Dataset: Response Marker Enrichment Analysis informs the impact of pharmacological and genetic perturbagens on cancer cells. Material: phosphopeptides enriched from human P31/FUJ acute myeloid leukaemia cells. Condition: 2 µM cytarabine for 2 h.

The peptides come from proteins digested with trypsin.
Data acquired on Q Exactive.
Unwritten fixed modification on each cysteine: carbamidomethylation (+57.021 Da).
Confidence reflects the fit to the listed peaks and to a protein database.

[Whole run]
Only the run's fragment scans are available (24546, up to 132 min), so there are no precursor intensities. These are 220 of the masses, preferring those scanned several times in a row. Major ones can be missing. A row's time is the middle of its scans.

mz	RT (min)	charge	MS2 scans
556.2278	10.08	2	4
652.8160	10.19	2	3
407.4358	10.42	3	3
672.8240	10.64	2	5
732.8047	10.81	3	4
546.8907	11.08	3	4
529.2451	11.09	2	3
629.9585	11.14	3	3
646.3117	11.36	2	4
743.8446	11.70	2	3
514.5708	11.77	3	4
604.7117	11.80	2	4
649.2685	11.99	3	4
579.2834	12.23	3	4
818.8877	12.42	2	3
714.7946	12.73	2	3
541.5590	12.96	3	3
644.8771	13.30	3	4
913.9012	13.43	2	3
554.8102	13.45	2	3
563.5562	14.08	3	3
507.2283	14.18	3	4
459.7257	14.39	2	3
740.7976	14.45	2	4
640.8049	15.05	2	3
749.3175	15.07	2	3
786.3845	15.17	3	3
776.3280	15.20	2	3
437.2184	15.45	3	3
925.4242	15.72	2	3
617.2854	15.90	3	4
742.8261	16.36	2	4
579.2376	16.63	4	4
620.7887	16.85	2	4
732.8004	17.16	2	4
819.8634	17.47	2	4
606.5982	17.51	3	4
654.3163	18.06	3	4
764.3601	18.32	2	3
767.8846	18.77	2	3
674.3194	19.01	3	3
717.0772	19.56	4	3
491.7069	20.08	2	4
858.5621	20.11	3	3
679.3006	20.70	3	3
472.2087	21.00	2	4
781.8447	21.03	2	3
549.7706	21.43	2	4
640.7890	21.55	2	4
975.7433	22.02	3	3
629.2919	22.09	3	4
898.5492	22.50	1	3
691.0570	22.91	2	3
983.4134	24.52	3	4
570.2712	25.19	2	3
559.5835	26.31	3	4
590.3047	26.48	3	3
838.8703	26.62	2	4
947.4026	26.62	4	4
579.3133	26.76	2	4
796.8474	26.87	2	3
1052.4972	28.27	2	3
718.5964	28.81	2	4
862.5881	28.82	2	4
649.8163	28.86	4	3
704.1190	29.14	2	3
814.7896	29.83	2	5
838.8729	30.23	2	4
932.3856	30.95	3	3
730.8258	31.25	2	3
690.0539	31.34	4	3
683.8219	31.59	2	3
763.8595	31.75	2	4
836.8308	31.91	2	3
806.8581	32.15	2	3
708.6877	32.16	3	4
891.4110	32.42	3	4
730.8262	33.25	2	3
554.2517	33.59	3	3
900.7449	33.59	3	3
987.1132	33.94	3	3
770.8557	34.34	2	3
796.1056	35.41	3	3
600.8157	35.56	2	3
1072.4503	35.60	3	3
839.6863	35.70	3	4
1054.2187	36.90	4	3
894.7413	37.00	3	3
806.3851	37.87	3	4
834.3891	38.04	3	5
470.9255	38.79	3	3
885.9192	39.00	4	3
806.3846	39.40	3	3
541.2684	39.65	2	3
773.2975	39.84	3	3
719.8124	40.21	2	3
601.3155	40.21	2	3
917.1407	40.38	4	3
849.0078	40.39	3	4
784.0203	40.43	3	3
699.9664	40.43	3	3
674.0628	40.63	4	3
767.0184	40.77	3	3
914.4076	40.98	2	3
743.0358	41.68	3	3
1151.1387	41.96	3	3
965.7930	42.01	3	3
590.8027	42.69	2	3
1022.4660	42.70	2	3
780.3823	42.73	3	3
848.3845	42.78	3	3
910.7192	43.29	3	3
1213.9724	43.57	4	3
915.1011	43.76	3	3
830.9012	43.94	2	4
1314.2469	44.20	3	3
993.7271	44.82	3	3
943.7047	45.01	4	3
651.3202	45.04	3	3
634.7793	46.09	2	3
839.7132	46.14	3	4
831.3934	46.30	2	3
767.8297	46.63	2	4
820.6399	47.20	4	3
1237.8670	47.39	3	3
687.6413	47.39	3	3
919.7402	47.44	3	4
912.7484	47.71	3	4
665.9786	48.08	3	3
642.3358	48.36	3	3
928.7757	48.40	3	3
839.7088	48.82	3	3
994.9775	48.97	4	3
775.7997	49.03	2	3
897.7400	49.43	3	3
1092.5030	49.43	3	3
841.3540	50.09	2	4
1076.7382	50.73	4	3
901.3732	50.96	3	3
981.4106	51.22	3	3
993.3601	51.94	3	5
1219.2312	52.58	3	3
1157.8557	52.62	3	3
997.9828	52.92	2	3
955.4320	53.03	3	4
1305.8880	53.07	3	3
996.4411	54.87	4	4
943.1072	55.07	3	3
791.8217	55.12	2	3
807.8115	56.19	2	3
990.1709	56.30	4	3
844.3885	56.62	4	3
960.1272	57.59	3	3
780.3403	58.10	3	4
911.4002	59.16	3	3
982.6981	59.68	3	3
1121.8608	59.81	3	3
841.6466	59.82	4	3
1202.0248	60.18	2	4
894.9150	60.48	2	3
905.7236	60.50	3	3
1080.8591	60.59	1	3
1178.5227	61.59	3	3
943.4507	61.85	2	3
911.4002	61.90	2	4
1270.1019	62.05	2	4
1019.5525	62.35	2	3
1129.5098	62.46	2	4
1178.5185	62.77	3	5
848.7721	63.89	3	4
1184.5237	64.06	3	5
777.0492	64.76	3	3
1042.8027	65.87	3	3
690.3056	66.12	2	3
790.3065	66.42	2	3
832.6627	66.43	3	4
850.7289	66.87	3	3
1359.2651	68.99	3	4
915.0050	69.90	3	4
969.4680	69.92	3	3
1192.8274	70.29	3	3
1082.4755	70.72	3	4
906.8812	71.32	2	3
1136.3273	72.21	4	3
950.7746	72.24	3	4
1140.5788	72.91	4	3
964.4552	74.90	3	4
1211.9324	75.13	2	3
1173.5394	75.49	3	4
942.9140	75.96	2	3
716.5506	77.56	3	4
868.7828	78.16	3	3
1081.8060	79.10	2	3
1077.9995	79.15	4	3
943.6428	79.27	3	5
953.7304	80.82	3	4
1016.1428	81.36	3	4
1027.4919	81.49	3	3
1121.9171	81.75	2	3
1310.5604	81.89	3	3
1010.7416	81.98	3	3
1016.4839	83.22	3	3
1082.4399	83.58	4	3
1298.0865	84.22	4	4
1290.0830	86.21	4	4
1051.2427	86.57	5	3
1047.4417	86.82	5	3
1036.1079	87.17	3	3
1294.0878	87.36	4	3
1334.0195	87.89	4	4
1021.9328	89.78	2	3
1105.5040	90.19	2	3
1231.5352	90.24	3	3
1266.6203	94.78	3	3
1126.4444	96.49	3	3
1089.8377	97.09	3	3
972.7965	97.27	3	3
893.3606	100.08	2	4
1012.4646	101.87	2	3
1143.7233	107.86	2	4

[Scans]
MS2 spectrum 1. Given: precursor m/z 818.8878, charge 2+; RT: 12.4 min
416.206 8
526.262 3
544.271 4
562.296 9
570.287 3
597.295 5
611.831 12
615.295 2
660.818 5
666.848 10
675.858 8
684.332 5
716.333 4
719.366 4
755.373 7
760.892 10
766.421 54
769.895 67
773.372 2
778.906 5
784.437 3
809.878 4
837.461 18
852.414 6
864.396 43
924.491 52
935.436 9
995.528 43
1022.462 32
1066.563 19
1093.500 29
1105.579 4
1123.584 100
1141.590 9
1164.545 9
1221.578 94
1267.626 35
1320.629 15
Peptide matches:
1) TSQVGAASAPAKES(ph)PR, 0.99
Protein: Treacle protein (TCOF1, Q13428)
Fragment assignments: 416.206 is b4 | 526.262 is b6-18 | 544.271 is b6 | 562.296 is y12-98(2+) | 597.295 is b7-18 | 611.831 is y13-98(2+) | 660.818 is y13(2+) | 675.858 is y14-98(2+) | 684.332 is b8-18 | 716.333 is y14-17(2+) | 719.366 is y15-98(2+) | 755.373 is b9-18 | 766.421 is y7-98 | 769.895 is prec-98(2+) | 773.372 is b9 | 809.878 is prec-18(2+) | 837.461 is y8-98 | 852.414 is b10-18 | 864.396 is y7 | 924.491 is y9-98 | 935.436 is y8 | 995.528 is y10-98 | 1022.462 is y9 | 1066.563 is y11-98 | 1093.500 is y10 | 1123.584 is y12-98 | 1164.545 is y11 | 1221.578 is y12 | 1267.626 is b14-98 | 1320.629 is y13

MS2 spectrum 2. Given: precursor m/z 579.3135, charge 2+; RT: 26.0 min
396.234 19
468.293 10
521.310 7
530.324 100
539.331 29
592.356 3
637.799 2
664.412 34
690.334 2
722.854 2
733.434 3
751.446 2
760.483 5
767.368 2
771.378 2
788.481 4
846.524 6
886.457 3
Peptide matches:
1) GRLS(ph)PVPVPR, 0.99
Protein: Isoform 1 of RNA-binding protein Raly (RALY, Q9UKM9-2) (or a close relative)
Fragment assignments: 396.234 is b4-98 | 468.293 is y4 | 530.324 is prec-98(2+) | 592.356 is b6-98 | 664.412 is y6 | 690.334 is b6 | 733.434 is y7-98 | 788.481 is b8-98 | 846.524 is y8-98 | 886.457 is b8

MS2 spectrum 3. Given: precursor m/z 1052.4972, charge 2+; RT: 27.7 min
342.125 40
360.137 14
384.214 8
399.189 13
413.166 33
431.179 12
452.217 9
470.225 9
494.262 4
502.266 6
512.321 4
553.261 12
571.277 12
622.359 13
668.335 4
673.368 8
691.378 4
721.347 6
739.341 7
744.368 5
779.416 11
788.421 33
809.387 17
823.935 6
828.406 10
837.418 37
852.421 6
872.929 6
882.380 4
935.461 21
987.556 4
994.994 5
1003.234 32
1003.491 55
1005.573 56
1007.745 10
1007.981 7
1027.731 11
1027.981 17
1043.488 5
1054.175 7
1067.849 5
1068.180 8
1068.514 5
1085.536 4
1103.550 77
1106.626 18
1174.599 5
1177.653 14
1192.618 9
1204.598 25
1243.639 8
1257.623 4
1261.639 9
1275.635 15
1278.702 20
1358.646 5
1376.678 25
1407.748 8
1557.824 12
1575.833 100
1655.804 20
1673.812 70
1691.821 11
Peptide matches:
1) (ac)-SETAPAETATPAPVEKS(ph)PAK, 0.99
Protein: Histone H1.5 (H1-5, P16401)
Fragment assignments: 342.125 is b3-18 | 360.137 is b3 | 399.189 is internal ETAP | 413.166 is b4-18 | 431.179 is b4 | 470.225 is internal PAETA | 494.262 is internal PAPVE | 512.321 is y5-98 | 571.277 is internal PAETAT | 622.359 is internal PAPVEK | 739.341 is y6 | 744.368 is y14-18(2+) | 788.421 is y16-98(2+) | 823.935 is y17-98(2+) | 828.406 is y16-18(2+) | 837.418 is y16(2+) | 872.929 is y17(2+) | 882.380 is b9-18 | 935.461 is y8 | 1005.573 is y10-98 | 1043.488 is prec-18(2+) | 1085.536 is y10-18 | 1103.550 is y10 | 1106.626 is y11-98 | 1177.653 is y12-98 | 1204.598 is y11 | 1257.623 is y12-18 | 1275.635 is y12 | 1278.702 is y13-98 | 1376.678 is y13 | 1407.748 is y14-98 | 1575.833 is y16-98 | 1655.804 is y16-18 | 1673.812 is y16 | 1691.821 is b17-98

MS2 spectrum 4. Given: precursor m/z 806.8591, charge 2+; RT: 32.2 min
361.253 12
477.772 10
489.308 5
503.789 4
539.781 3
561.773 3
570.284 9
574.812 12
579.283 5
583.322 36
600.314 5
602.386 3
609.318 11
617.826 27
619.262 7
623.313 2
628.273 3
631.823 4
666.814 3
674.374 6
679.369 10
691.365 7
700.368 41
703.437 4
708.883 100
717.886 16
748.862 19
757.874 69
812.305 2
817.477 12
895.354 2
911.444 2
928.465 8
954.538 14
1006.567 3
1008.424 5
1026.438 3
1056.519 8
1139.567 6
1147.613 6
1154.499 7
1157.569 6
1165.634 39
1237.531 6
Peptide matches:
1) S(ph)LS(ph)PNHNTLQTLK, 0.99
Protein: E3 ubiquitin-protein ligase MYCBP2 (MYCBP2, O75592)
Fragment assignments: 477.772 is y8(2+) | 489.308 is y4 | 574.812 is y10-17(2+) | 583.322 is y10(2+) | 602.386 is y5 | 617.826 is y11-98(2+) | 628.273 is b11-98(2+) | 666.814 is y11(2+) | 674.374 is y12-98(2+) | 703.437 is y6 | 757.874 is prec-98(2+) | 812.305 is b7-98 | 817.477 is y7 | 954.538 is y8 | 1026.438 is b9-98 | 1147.613 is y10-18 | 1154.499 is b10-98 | 1165.634 is y10

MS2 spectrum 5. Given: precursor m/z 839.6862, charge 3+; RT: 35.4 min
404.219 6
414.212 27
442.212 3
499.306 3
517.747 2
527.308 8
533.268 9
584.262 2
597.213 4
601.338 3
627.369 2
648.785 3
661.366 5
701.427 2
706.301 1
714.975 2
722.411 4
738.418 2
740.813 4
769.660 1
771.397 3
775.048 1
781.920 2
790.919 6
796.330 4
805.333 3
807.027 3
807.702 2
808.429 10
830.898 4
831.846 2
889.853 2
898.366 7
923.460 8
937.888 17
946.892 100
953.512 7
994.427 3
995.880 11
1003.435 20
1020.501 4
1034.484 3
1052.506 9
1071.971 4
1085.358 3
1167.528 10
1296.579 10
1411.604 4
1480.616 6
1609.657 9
Peptide matches:
1) IYHLPDAES(ph)DEDEDFKEQTR, 0.99
Protein: Septin-2 (SEPTIN2, Q15019)
Fragment assignments: 404.219 is y3 | 414.212 is b3 | 499.306 is a4 | 517.747 is y8-18(2+) | 527.308 is b4 | 533.268 is y4 | 584.262 is y9(2+) | 648.785 is y10(2+) | 661.366 is y5 | 706.301 is y11(2+) | 740.813 is y12-98(2+) | 805.333 is y13-98(2+) | 807.027 is prec-98(3+) | 808.429 is y6 | 889.853 is y14(2+) | 898.366 is y15-98(2+) | 923.460 is y7 | 946.892 is y16-98(2+) | 995.880 is y16(2+) | 1003.435 is y17-98(2+) | 1034.484 is y8-18 | 1052.506 is y8 | 1071.971 is y18-98(2+) | 1167.528 is y9 | 1296.579 is y10 | 1411.604 is y11 | 1480.616 is y12-98 | 1609.657 is y13-98

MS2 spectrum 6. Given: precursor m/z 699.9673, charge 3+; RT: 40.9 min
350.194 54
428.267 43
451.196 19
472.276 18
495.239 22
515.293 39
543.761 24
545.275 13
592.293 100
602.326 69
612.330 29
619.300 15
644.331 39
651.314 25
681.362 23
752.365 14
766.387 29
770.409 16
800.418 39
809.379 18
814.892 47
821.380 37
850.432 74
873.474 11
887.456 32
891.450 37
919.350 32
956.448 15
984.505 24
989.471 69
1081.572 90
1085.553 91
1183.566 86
Peptide matches:
1) AMVS(ph)PFHS(ph)PPSTPSSPGVR, 0.99
Protein: CapZ-interacting protein (RCSD1, Q6JBY9)
Fragment assignments: 350.194 is y7(2+) | 428.267 is y4 | 515.293 is y5 | 602.326 is y6 | 644.331 is y13-98(2+) | 681.362 is y7-18 | 752.365 is b7-98 | 766.387 is y15-98(2+) | 800.418 is y8 | 887.456 is y9 | 919.350 is b8-98 | 984.505 is y10 | 1081.572 is y11

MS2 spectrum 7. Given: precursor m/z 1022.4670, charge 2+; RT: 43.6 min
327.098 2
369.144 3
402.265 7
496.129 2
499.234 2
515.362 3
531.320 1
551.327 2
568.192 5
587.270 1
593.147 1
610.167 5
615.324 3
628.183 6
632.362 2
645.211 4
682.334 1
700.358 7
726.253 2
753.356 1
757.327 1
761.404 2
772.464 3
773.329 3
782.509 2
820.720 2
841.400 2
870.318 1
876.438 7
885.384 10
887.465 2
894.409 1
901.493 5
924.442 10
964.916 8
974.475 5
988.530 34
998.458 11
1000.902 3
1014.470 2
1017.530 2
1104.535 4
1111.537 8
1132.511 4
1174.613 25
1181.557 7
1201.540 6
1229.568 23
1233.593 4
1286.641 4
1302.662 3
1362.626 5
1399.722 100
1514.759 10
Peptide matches:
1) DDANNDPQWSEEQLIAAK, 0.99
Protein: Bifunctional phosphoribosylaminoimidazole carboxylase/phosphoribosylaminoimidazole succinocarboxamide synthetase (PAICS, P22234)
Fragment assignments: 402.265 is y4 | 515.362 is y5 | 628.183 is b6-17 | 645.211 is b6 | 700.358 is y12(2+) | 772.464 is y7 | 870.318 is b8 | 901.493 is y8 | 988.530 is y9 | 1174.613 is y10 | 1302.662 is y11 | 1399.722 is y12 | 1514.759 is y13

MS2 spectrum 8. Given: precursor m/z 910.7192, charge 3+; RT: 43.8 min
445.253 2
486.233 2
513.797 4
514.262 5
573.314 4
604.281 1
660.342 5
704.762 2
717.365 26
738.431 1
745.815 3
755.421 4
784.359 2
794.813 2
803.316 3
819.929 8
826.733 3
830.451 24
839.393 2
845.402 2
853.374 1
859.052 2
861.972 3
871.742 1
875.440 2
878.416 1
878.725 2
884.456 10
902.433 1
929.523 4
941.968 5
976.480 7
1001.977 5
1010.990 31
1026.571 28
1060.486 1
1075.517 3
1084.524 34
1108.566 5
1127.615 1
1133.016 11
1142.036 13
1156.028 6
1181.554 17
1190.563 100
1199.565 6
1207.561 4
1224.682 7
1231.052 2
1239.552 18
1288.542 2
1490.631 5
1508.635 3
Peptide matches:
1) GPPDFS(ph)S(ph)DEEREPTPVLGSGAAAAGR, 0.99
Protein: Lamina-associated polypeptide 2, isoform alpha (TMPO, P42166)
Fragment assignments: 445.253 is y5 | 513.797 is y12(2+) | 573.314 is y7 | 660.342 is y8 | 704.762 is b12-98(2+) | 717.365 is y9 | 755.421 is y16(2+) | 819.929 is y17(2+) | 830.451 is y10 | 875.440 is y18-18(2+) | 884.456 is y18(2+) | 929.523 is y11 | 941.968 is y19(2+) | 976.480 is y20-98(2+) | 1026.571 is y12 | 1127.615 is y13 | 1224.682 is y14 | 1239.552 is y24-98(2+) | 1288.542 is y24(2+)

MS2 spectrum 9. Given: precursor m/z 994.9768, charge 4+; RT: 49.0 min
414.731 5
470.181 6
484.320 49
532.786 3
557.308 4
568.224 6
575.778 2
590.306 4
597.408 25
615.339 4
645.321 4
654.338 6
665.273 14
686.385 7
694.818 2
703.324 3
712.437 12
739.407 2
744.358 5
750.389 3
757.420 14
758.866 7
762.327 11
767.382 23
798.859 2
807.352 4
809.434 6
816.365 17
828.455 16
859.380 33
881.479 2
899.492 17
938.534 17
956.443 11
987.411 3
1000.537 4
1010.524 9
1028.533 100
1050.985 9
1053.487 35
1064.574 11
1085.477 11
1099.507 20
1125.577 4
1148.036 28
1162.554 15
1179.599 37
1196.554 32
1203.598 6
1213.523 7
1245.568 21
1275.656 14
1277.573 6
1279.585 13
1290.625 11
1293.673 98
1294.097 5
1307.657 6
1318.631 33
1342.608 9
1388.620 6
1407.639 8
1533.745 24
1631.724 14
Peptide matches:
1) KTAATAAAAAAEPPAPPPPPPPEEDPEQDS(ph)GPEDLPLVR, 0.99
Protein: Retinoblastoma-associated protein (RB1, P06400)
Fragment assignments: 414.731 is b10(2+) | 484.320 is y4 | 532.786 is y10-98(2+) | 557.308 is internal PPAPPP | 568.224 is internal PPEED | 590.306 is y11-98(2+) | 597.408 is y5 | 615.339 is b7 | 654.338 is y12-98(2+) | 665.273 is internal PPPEED | 686.385 is b8 | 694.818 is y12-17(2+) | 703.324 is y12(2+) | 712.437 is y6 | 739.407 is b9-18 | 757.420 is b9 | 767.382 is y14-98(2+) | 807.352 is y14-18(2+) | 816.365 is y14(2+) | 828.455 is b10 | 881.479 is b11-18 | 899.492 is b11 | 938.534 is y8 | 1000.537 is a12 | 1010.524 is b12-18 | 1028.533 is b12 | 1050.985 is y19-98(2+) | 1064.574 is y10-98 | 1099.507 is y20-98(2+) | 1125.577 is b13 | 1148.036 is y21-98(2+) | 1162.554 is y10 | 1179.599 is y11-98 | 1196.554 is y22-98(2+) | 1245.568 is y22(2+) | 1275.656 is b15-18 | 1277.573 is y11 | 1293.673 is b15 | 1294.097 is y23(2+) | 1307.657 is y12-98 | 1342.608 is y24(2+) | 1388.620 is y12-17 | 1533.745 is y14-98 | 1631.724 is y14

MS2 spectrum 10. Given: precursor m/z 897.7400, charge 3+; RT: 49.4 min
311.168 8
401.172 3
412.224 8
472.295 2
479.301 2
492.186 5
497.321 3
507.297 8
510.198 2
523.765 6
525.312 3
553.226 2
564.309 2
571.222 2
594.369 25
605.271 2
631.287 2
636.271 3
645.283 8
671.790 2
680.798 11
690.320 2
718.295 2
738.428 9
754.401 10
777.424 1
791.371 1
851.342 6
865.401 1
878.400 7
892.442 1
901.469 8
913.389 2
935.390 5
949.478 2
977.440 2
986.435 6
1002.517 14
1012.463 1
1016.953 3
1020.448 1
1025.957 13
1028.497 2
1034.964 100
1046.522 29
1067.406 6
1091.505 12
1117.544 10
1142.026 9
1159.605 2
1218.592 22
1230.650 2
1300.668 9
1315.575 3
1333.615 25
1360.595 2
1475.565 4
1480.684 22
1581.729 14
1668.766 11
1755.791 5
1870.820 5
Peptide matches:
1) S(ph)LQTLPTDSSTFDTDTFCPPRPK, 0.98
Protein: Mitochondrial dynamics protein MIEF1 (MIEF1, Q9NQG6)
Fragment assignments: 311.168 is b3-98 | 492.186 is b4-18 | 497.321 is y4 | 510.198 is b4 | 594.369 is y5 | 605.271 is b5-18 | 754.401 is y6 | 791.371 is y13(2+) | 878.400 is y15(2+) | 901.469 is y7 | 977.440 is y17-18(2+) | 986.435 is y17(2+) | 1002.517 is y8 | 1025.957 is y18-18(2+) | 1034.964 is y18(2+) | 1091.505 is y19(2+) | 1117.544 is y9 | 1142.026 is y20(2+) | 1218.592 is y10 | 1333.615 is y11 | 1480.684 is y12 | 1581.729 is y13 | 1668.766 is y14 | 1755.791 is y15 | 1870.820 is y16

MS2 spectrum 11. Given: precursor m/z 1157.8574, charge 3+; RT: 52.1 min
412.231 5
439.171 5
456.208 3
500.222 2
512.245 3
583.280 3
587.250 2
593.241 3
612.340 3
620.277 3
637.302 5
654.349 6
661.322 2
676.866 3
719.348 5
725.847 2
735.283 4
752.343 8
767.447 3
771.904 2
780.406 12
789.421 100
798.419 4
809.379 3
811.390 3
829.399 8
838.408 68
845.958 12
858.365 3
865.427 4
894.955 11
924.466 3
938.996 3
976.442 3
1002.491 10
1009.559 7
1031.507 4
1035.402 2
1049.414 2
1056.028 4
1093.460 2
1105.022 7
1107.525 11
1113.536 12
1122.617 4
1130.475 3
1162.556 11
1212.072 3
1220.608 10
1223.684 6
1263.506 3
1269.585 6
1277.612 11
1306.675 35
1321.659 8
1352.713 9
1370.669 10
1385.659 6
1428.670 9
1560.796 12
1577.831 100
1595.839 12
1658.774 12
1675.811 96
Peptide matches:
1) VEMGTSSQNDVDM(ox)SWIPQETLNQINKAS(ph)PR, 0.99
Protein: Translocon-associated protein subunit alpha (SSR1, P43307)
Fragment assignments: 412.231 is y4-98 | 439.171 is y3 | 456.208 is internal PQET | 500.222 is b5-18 | 587.250 is b6-18 | 612.340 is y11-98(2+) | 676.866 is y12-98(2+) | 725.847 is y12(2+) | 752.343 is y6 | 767.447 is y7-98 | 789.421 is y14-98(2+) | 829.399 is y14-18(2+) | 838.408 is y14(2+) | 845.958 is y15-98(2+) | 865.427 is y7 | 894.955 is y15(2+) | 938.996 is y16-98(2+) | 1009.559 is y9-98 | 1031.507 is y17(2+) | 1049.414 is b10 | 1056.028 is y18-98(2+) | 1105.022 is y18(2+) | 1107.525 is y9 | 1130.475 is b11-18 | 1212.072 is y20(2+) | 1220.608 is y10 | 1223.684 is y11-98 | 1263.506 is b12 | 1269.585 is y21(2+) | 1277.612 is y22-98(2+) | 1321.659 is y11 | 1352.713 is y12-98 | 1428.670 is y25-98(2+) | 1577.831 is y14-98 | 1658.774 is y14-17 | 1675.811 is y14

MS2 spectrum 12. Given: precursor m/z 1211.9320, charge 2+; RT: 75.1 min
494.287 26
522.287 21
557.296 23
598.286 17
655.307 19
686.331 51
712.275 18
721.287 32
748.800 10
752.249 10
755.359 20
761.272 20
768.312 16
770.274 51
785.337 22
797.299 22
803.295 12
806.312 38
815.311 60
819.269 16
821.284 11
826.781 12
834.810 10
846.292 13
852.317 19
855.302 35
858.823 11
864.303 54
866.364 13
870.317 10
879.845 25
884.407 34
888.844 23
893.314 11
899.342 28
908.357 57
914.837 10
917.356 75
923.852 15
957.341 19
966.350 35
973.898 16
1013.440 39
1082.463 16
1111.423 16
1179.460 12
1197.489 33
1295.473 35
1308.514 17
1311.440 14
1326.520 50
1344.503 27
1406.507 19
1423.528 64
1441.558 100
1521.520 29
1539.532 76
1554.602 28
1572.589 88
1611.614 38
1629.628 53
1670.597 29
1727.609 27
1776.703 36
Peptide matches:
1) VEAKEES(ph)EES(ph)DEDMGFGLFD, 0.99
Protein: Putative ribosomal protein uL10-like (RPLP0P6, Q8NHW5) (or a close relative)
Fragment assignments: 557.296 is b5 | 598.286 is y5 | 655.307 is y6 | 686.331 is b6 | 755.359 is b7-98 | 770.274 is b13-98(2+) | 819.269 is b13(2+) | 864.303 is b15-98(2+) | 884.407 is b8-98 | 966.350 is b17-98(2+) | 1013.440 is b9-98 | 1111.423 is b9 | 1295.473 is b11-98 | 1539.532 is b13-98 | 1670.597 is b14-98 | 1727.609 is b15-98

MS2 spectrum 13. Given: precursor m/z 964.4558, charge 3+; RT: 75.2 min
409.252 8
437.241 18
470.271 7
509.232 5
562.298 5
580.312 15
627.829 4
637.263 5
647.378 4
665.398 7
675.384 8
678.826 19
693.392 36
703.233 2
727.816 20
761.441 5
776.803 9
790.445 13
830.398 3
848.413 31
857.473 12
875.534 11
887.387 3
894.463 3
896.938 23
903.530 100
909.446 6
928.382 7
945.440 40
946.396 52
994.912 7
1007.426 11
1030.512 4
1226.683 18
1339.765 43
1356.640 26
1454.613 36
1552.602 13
Peptide matches:
1) HLLTDLPLPPELPGGDLS(ph)PPDS(ph)PEPK, 0.90
Protein: Cyclin-dependent kinase 12 (CDK12, Q9NYV4)
Fragment assignments: 437.241 is internal LPPE | 562.298 is b5-18 | 580.312 is b5 | 637.263 is y5 | 647.378 is internal PLPPEL | 665.398 is a6 | 675.384 is b6-18 | 693.392 is b6 | 703.233 is internal PPDS(ph)PE | 727.816 is y14-98(2+) | 776.803 is y14(2+) | 790.445 is b7 | 848.413 is y8-98 | 875.534 is a8 | 903.530 is b8 | 928.382 is y8-18 | 946.396 is y8 | 994.912 is y18(2+) | 1226.683 is b11 | 1339.765 is b12 | 1454.613 is y14-98 | 1552.602 is y14

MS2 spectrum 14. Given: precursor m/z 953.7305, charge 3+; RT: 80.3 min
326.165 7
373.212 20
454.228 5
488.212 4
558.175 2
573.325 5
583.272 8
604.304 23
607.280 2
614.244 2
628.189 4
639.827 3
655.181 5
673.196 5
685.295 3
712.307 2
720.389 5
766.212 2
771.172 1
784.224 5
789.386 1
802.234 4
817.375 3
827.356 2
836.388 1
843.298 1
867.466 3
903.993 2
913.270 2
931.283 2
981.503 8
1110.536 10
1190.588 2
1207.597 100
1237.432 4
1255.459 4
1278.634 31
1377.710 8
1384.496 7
Peptide matches:
1) (pyro)-QITQEEDDS(ph)DEEVAPENFFSLPEK, 0.99
Protein: Proline-rich protein PRCC (PRCC, Q92733)
Fragment assignments: 326.165 is b3 | 373.212 is y3 | 454.228 is b4 | 488.212 is internal PENF | 573.325 is y5 | 583.272 is b5 | 604.304 is y10(2+) | 639.827 is y11(2+) | 712.307 is b6 | 720.389 is y6 | 827.356 is b7 | 867.466 is y7 | 981.503 is y8 | 1110.536 is y9 | 1190.588 is y10-17 | 1207.597 is y10 | 1255.459 is b11-98 | 1278.634 is y11 | 1377.710 is y12 | 1384.496 is b12-98

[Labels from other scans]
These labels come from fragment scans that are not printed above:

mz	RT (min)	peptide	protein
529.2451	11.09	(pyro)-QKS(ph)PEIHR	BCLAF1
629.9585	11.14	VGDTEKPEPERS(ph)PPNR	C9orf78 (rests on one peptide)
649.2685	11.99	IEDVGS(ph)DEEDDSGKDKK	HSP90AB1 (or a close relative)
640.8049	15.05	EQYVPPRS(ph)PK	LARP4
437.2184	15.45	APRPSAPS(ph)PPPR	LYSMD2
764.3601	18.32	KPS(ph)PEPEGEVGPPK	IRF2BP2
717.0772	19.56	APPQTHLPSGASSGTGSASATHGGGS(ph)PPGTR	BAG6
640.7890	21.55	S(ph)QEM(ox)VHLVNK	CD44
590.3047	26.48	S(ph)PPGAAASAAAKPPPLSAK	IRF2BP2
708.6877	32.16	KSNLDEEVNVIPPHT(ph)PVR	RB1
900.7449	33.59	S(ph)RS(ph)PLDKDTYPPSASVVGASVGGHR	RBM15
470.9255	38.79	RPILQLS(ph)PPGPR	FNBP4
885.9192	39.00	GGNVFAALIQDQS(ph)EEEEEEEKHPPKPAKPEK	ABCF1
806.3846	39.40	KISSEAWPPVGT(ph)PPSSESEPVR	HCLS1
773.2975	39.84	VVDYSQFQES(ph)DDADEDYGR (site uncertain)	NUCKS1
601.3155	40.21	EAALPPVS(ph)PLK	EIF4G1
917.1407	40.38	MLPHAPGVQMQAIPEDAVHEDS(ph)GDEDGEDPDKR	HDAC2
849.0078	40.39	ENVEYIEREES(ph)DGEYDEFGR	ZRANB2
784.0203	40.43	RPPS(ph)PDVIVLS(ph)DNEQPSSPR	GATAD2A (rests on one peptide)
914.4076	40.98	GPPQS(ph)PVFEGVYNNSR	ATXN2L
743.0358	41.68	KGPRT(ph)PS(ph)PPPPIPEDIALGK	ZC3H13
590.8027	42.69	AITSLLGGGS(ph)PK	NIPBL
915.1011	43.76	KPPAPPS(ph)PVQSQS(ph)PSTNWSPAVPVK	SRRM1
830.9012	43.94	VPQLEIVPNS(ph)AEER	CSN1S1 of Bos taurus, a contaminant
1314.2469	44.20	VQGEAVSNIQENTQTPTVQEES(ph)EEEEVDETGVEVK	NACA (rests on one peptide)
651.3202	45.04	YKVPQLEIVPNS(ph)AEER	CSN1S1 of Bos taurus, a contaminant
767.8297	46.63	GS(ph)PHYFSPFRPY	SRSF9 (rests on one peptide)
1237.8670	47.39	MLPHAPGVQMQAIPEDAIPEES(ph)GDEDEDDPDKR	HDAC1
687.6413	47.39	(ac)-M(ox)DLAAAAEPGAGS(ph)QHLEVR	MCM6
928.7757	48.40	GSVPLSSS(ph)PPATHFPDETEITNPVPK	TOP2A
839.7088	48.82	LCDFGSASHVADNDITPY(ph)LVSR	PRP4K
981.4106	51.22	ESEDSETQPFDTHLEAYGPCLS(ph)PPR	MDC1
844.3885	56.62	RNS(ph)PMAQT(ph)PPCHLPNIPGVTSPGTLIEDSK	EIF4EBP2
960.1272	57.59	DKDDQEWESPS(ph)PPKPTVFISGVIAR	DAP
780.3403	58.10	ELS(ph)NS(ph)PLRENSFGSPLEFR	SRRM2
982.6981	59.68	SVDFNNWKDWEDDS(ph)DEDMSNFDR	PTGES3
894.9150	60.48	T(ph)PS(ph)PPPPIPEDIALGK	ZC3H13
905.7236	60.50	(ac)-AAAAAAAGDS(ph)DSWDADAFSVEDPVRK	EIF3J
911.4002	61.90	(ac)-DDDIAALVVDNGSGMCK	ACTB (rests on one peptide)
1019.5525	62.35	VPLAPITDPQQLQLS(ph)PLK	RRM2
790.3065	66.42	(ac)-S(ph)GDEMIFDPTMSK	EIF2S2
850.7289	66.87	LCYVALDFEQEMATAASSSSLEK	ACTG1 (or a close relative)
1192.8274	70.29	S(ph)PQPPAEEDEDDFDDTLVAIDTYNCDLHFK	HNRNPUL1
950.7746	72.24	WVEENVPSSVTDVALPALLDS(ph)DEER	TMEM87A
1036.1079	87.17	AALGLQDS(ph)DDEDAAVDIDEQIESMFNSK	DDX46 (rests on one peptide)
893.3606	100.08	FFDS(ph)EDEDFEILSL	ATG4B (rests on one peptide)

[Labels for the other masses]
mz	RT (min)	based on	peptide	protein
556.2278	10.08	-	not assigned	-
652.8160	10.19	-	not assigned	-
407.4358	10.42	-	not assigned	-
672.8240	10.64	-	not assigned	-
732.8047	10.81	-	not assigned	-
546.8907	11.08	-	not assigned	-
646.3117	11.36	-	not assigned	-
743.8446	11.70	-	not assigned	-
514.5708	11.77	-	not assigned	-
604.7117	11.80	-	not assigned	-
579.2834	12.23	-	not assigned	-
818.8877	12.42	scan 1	TSQVGAASAPAKES(ph)PR	TCOF1
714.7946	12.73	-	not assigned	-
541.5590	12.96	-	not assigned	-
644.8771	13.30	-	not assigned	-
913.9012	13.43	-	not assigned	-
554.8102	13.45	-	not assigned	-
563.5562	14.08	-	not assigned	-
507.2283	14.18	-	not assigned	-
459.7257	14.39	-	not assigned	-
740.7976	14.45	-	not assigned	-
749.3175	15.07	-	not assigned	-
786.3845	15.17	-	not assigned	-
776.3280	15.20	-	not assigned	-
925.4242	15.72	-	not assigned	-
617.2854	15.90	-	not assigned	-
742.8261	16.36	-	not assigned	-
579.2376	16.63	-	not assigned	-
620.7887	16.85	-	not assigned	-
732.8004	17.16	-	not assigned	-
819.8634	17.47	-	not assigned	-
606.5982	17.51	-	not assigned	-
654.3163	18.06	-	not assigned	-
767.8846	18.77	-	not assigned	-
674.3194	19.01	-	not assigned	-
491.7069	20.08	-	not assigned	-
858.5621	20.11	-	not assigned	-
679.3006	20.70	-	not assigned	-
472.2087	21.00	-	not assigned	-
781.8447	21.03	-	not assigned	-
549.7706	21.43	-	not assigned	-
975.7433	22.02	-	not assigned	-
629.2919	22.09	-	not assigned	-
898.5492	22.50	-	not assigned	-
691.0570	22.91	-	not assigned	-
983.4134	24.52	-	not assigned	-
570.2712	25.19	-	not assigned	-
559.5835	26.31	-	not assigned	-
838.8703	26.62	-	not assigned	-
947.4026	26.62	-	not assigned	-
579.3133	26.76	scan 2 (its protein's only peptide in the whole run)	GRLS(ph)PVPVPR	RALY (or a close relative) (rests on one peptide)
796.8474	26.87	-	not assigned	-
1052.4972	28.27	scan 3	(ac)-SETAPAETATPAPVEKS(ph)PAK	H1-5
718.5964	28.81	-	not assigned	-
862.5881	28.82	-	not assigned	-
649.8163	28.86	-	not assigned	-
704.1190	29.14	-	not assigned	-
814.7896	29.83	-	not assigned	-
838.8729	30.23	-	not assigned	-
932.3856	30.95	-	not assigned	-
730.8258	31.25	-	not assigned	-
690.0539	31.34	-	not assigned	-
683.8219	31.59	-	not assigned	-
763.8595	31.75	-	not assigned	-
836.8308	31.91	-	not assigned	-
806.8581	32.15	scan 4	S(ph)LS(ph)PNHNTLQTLK	MYCBP2
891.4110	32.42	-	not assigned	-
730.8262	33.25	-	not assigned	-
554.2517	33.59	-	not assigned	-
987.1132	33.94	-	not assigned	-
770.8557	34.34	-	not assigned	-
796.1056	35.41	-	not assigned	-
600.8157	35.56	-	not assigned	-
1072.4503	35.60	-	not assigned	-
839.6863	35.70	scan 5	IYHLPDAES(ph)DEDEDFKEQTR	SEPTIN2
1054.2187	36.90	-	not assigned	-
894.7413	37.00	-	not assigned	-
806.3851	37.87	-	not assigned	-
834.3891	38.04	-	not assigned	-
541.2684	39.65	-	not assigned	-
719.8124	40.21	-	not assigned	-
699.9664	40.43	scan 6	AMVS(ph)PFHS(ph)PPSTPSSPGVR	RCSD1
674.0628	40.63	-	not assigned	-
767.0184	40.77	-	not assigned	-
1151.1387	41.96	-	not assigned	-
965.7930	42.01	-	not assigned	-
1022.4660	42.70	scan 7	DDANNDPQWSEEQLIAAK	PAICS
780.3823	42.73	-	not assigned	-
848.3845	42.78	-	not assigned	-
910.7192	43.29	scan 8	GPPDFS(ph)S(ph)DEEREPTPVLGSGAAAAGR	TMPO
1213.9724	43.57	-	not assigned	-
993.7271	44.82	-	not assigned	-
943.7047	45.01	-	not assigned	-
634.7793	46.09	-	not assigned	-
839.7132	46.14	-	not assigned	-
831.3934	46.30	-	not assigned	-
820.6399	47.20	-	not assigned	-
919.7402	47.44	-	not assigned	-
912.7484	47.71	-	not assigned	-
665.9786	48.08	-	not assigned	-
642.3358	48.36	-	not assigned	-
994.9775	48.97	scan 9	KTAATAAAAAAEPPAPPPPPPPEEDPEQDS(ph)GPEDLPLVR	RB1
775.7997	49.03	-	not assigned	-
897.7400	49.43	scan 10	S(ph)LQTLPTDSSTFDTDTFCPPRPK	MIEF1
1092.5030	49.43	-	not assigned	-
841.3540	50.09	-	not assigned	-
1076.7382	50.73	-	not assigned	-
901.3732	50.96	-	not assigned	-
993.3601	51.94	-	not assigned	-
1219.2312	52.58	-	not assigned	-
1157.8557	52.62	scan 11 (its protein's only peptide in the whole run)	VEMGTSSQNDVDM(ox)SWIPQETLNQINKAS(ph)PR	SSR1 (rests on one peptide)
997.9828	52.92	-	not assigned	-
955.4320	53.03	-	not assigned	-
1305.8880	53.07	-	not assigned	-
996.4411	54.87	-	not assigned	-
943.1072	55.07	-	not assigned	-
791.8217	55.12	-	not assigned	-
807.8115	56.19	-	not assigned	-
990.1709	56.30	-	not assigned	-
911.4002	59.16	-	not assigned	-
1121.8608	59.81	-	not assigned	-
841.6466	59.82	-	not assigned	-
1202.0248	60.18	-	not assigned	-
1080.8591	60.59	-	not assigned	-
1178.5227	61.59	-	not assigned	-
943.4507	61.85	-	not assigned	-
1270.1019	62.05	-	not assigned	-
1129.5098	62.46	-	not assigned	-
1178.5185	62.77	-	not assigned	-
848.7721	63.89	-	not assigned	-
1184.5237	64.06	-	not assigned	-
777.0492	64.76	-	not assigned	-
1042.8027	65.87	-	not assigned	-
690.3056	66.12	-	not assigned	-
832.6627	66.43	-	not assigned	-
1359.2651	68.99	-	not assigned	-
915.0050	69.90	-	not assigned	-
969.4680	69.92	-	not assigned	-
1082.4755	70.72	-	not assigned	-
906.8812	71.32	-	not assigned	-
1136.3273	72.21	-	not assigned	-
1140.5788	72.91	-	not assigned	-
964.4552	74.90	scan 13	HLLTDLPLPPELPGGDLS(ph)PPDS(ph)PEPK	CDK12
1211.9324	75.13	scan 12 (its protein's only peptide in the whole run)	VEAKEES(ph)EES(ph)DEDMGFGLFD	RPLP0P6 (or a close relative) (rests on one peptide)
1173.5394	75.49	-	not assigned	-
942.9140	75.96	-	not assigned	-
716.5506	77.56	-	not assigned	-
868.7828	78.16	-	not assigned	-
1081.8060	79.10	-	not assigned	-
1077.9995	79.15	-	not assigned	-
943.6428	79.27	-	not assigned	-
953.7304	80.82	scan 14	(pyro)-QITQEEDDS(ph)DEEVAPENFFSLPEK	PRCC
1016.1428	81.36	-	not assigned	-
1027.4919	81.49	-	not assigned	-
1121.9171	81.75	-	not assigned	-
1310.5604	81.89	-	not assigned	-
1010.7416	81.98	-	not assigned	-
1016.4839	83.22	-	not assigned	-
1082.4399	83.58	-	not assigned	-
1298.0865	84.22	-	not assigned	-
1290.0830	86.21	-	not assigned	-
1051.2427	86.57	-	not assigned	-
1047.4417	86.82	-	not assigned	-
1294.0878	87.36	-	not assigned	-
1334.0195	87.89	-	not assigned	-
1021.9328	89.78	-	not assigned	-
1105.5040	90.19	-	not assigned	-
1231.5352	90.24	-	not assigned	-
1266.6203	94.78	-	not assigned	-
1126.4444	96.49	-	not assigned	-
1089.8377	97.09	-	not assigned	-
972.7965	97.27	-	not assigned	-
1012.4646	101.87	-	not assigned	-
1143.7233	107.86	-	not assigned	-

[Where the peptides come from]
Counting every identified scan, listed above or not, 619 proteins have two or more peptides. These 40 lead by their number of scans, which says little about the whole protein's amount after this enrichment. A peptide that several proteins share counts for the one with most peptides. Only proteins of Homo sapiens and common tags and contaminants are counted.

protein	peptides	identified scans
Serine/arginine repetitive matrix protein 2 (SRRM2, Q9UQ35)	39	118
Nucleophosmin (NPM1, P06748)	16	113
Retinoblastoma-associated protein (RB1, P06400)	12	63
Eukaryotic translation initiation factor 4E-binding protein 1 (EIF4EBP1, Q13541)	5	50
Lymphocyte-specific protein 1 (LSP1, P33241)	6	48
Transcription intermediary factor 1-beta (TRIM28, Q13263)	10	40
Serine/arginine repetitive matrix protein 1 (SRRM1, Q8IYB3)	13	39
Interferon regulatory factor 2-binding protein 2 (IRF2BP2, Q7Z5L9)	9	37
Heterogeneous nuclear ribonucleoprotein U (HNRNPU, Q00839)	7	37
Large ribosomal subunit protein P2 (RPLP2, P05387)	3	36
Protein S100-A9 (S100A9, P06702)	3	36
Histone deacetylase 2 (HDAC2, Q92769)	4	34
Bcl-2-associated transcription factor 1 (BCLAF1, Q9NYF8)	13	31
Histone H1.5 (H1-5, P16401)	5	31
DNA topoisomerase 2-beta (TOP2B, Q02880)	12	29
Protein LSM14 homolog A (LSM14A, Q8ND56)	6	28
TP53-binding protein 1 (TP53BP1, Q12888)	19	27
Reticulon-4 (RTN4, Q9NQC3)	2	27
Chromosome alignment-maintaining phosphoprotein 1 (CHAMP1, Q96JM3)	9	26
Cofilin-1 (CFL1, P23528)	2	26
Stathmin (STMN1, P16949)	5	24
Poly(rC)-binding protein 1 (PCBP1, Q15365)	4	24
Actin, cytoplasmic 2 (ACTG1, P63261)	12	23
RAS protein activator like-3 (RASAL3, Q86YV0)	10	23
Eukaryotic translation initiation factor 2 subunit 2 (EIF2S2, P20042)	3	23
Alpha-S1-casein (CSN1S1, P02662, Bos taurus), a common contaminant	6	22
Extended synaptotagmin-2 (ESYT2, A0FGR8)	4	21
La-related protein 1 (LARP1, Q6PKG0)	10	20
DNA replication licensing factor MCM2 (MCM2, P49736)	7	20
ATP-binding cassette sub-family F member 1 (ABCF1, Q8NE71)	5	20
Rho guanine nucleotide exchange factor 2 (ARHGEF2, Q92974)	5	20
Histone deacetylase 1 (HDAC1, Q13547)	2	20
Zinc finger CCCH domain-containing protein 13 (ZC3H13, Q5T200)	10	19
Pyruvate dehydrogenase E1 component subunit alpha, somatic form, mitochondrial (PDHA1, P08559)	2	19
KH domain-containing, RNA-binding, signal transduction-associated protein 1 (KHDRBS1, Q07666)	2	19
Rho GTPase-activating protein 45 (ARHGAP45, Q92619)	8	18
RNA-binding protein 15 (RBM15, Q96T37)	5	18
Ubiquitin-associated protein 2-like (UBAP2L, Q14157)	5	18
Pinin (PNN, Q9H307)	4	18
Treacle protein (TCOF1, Q13428)	11	17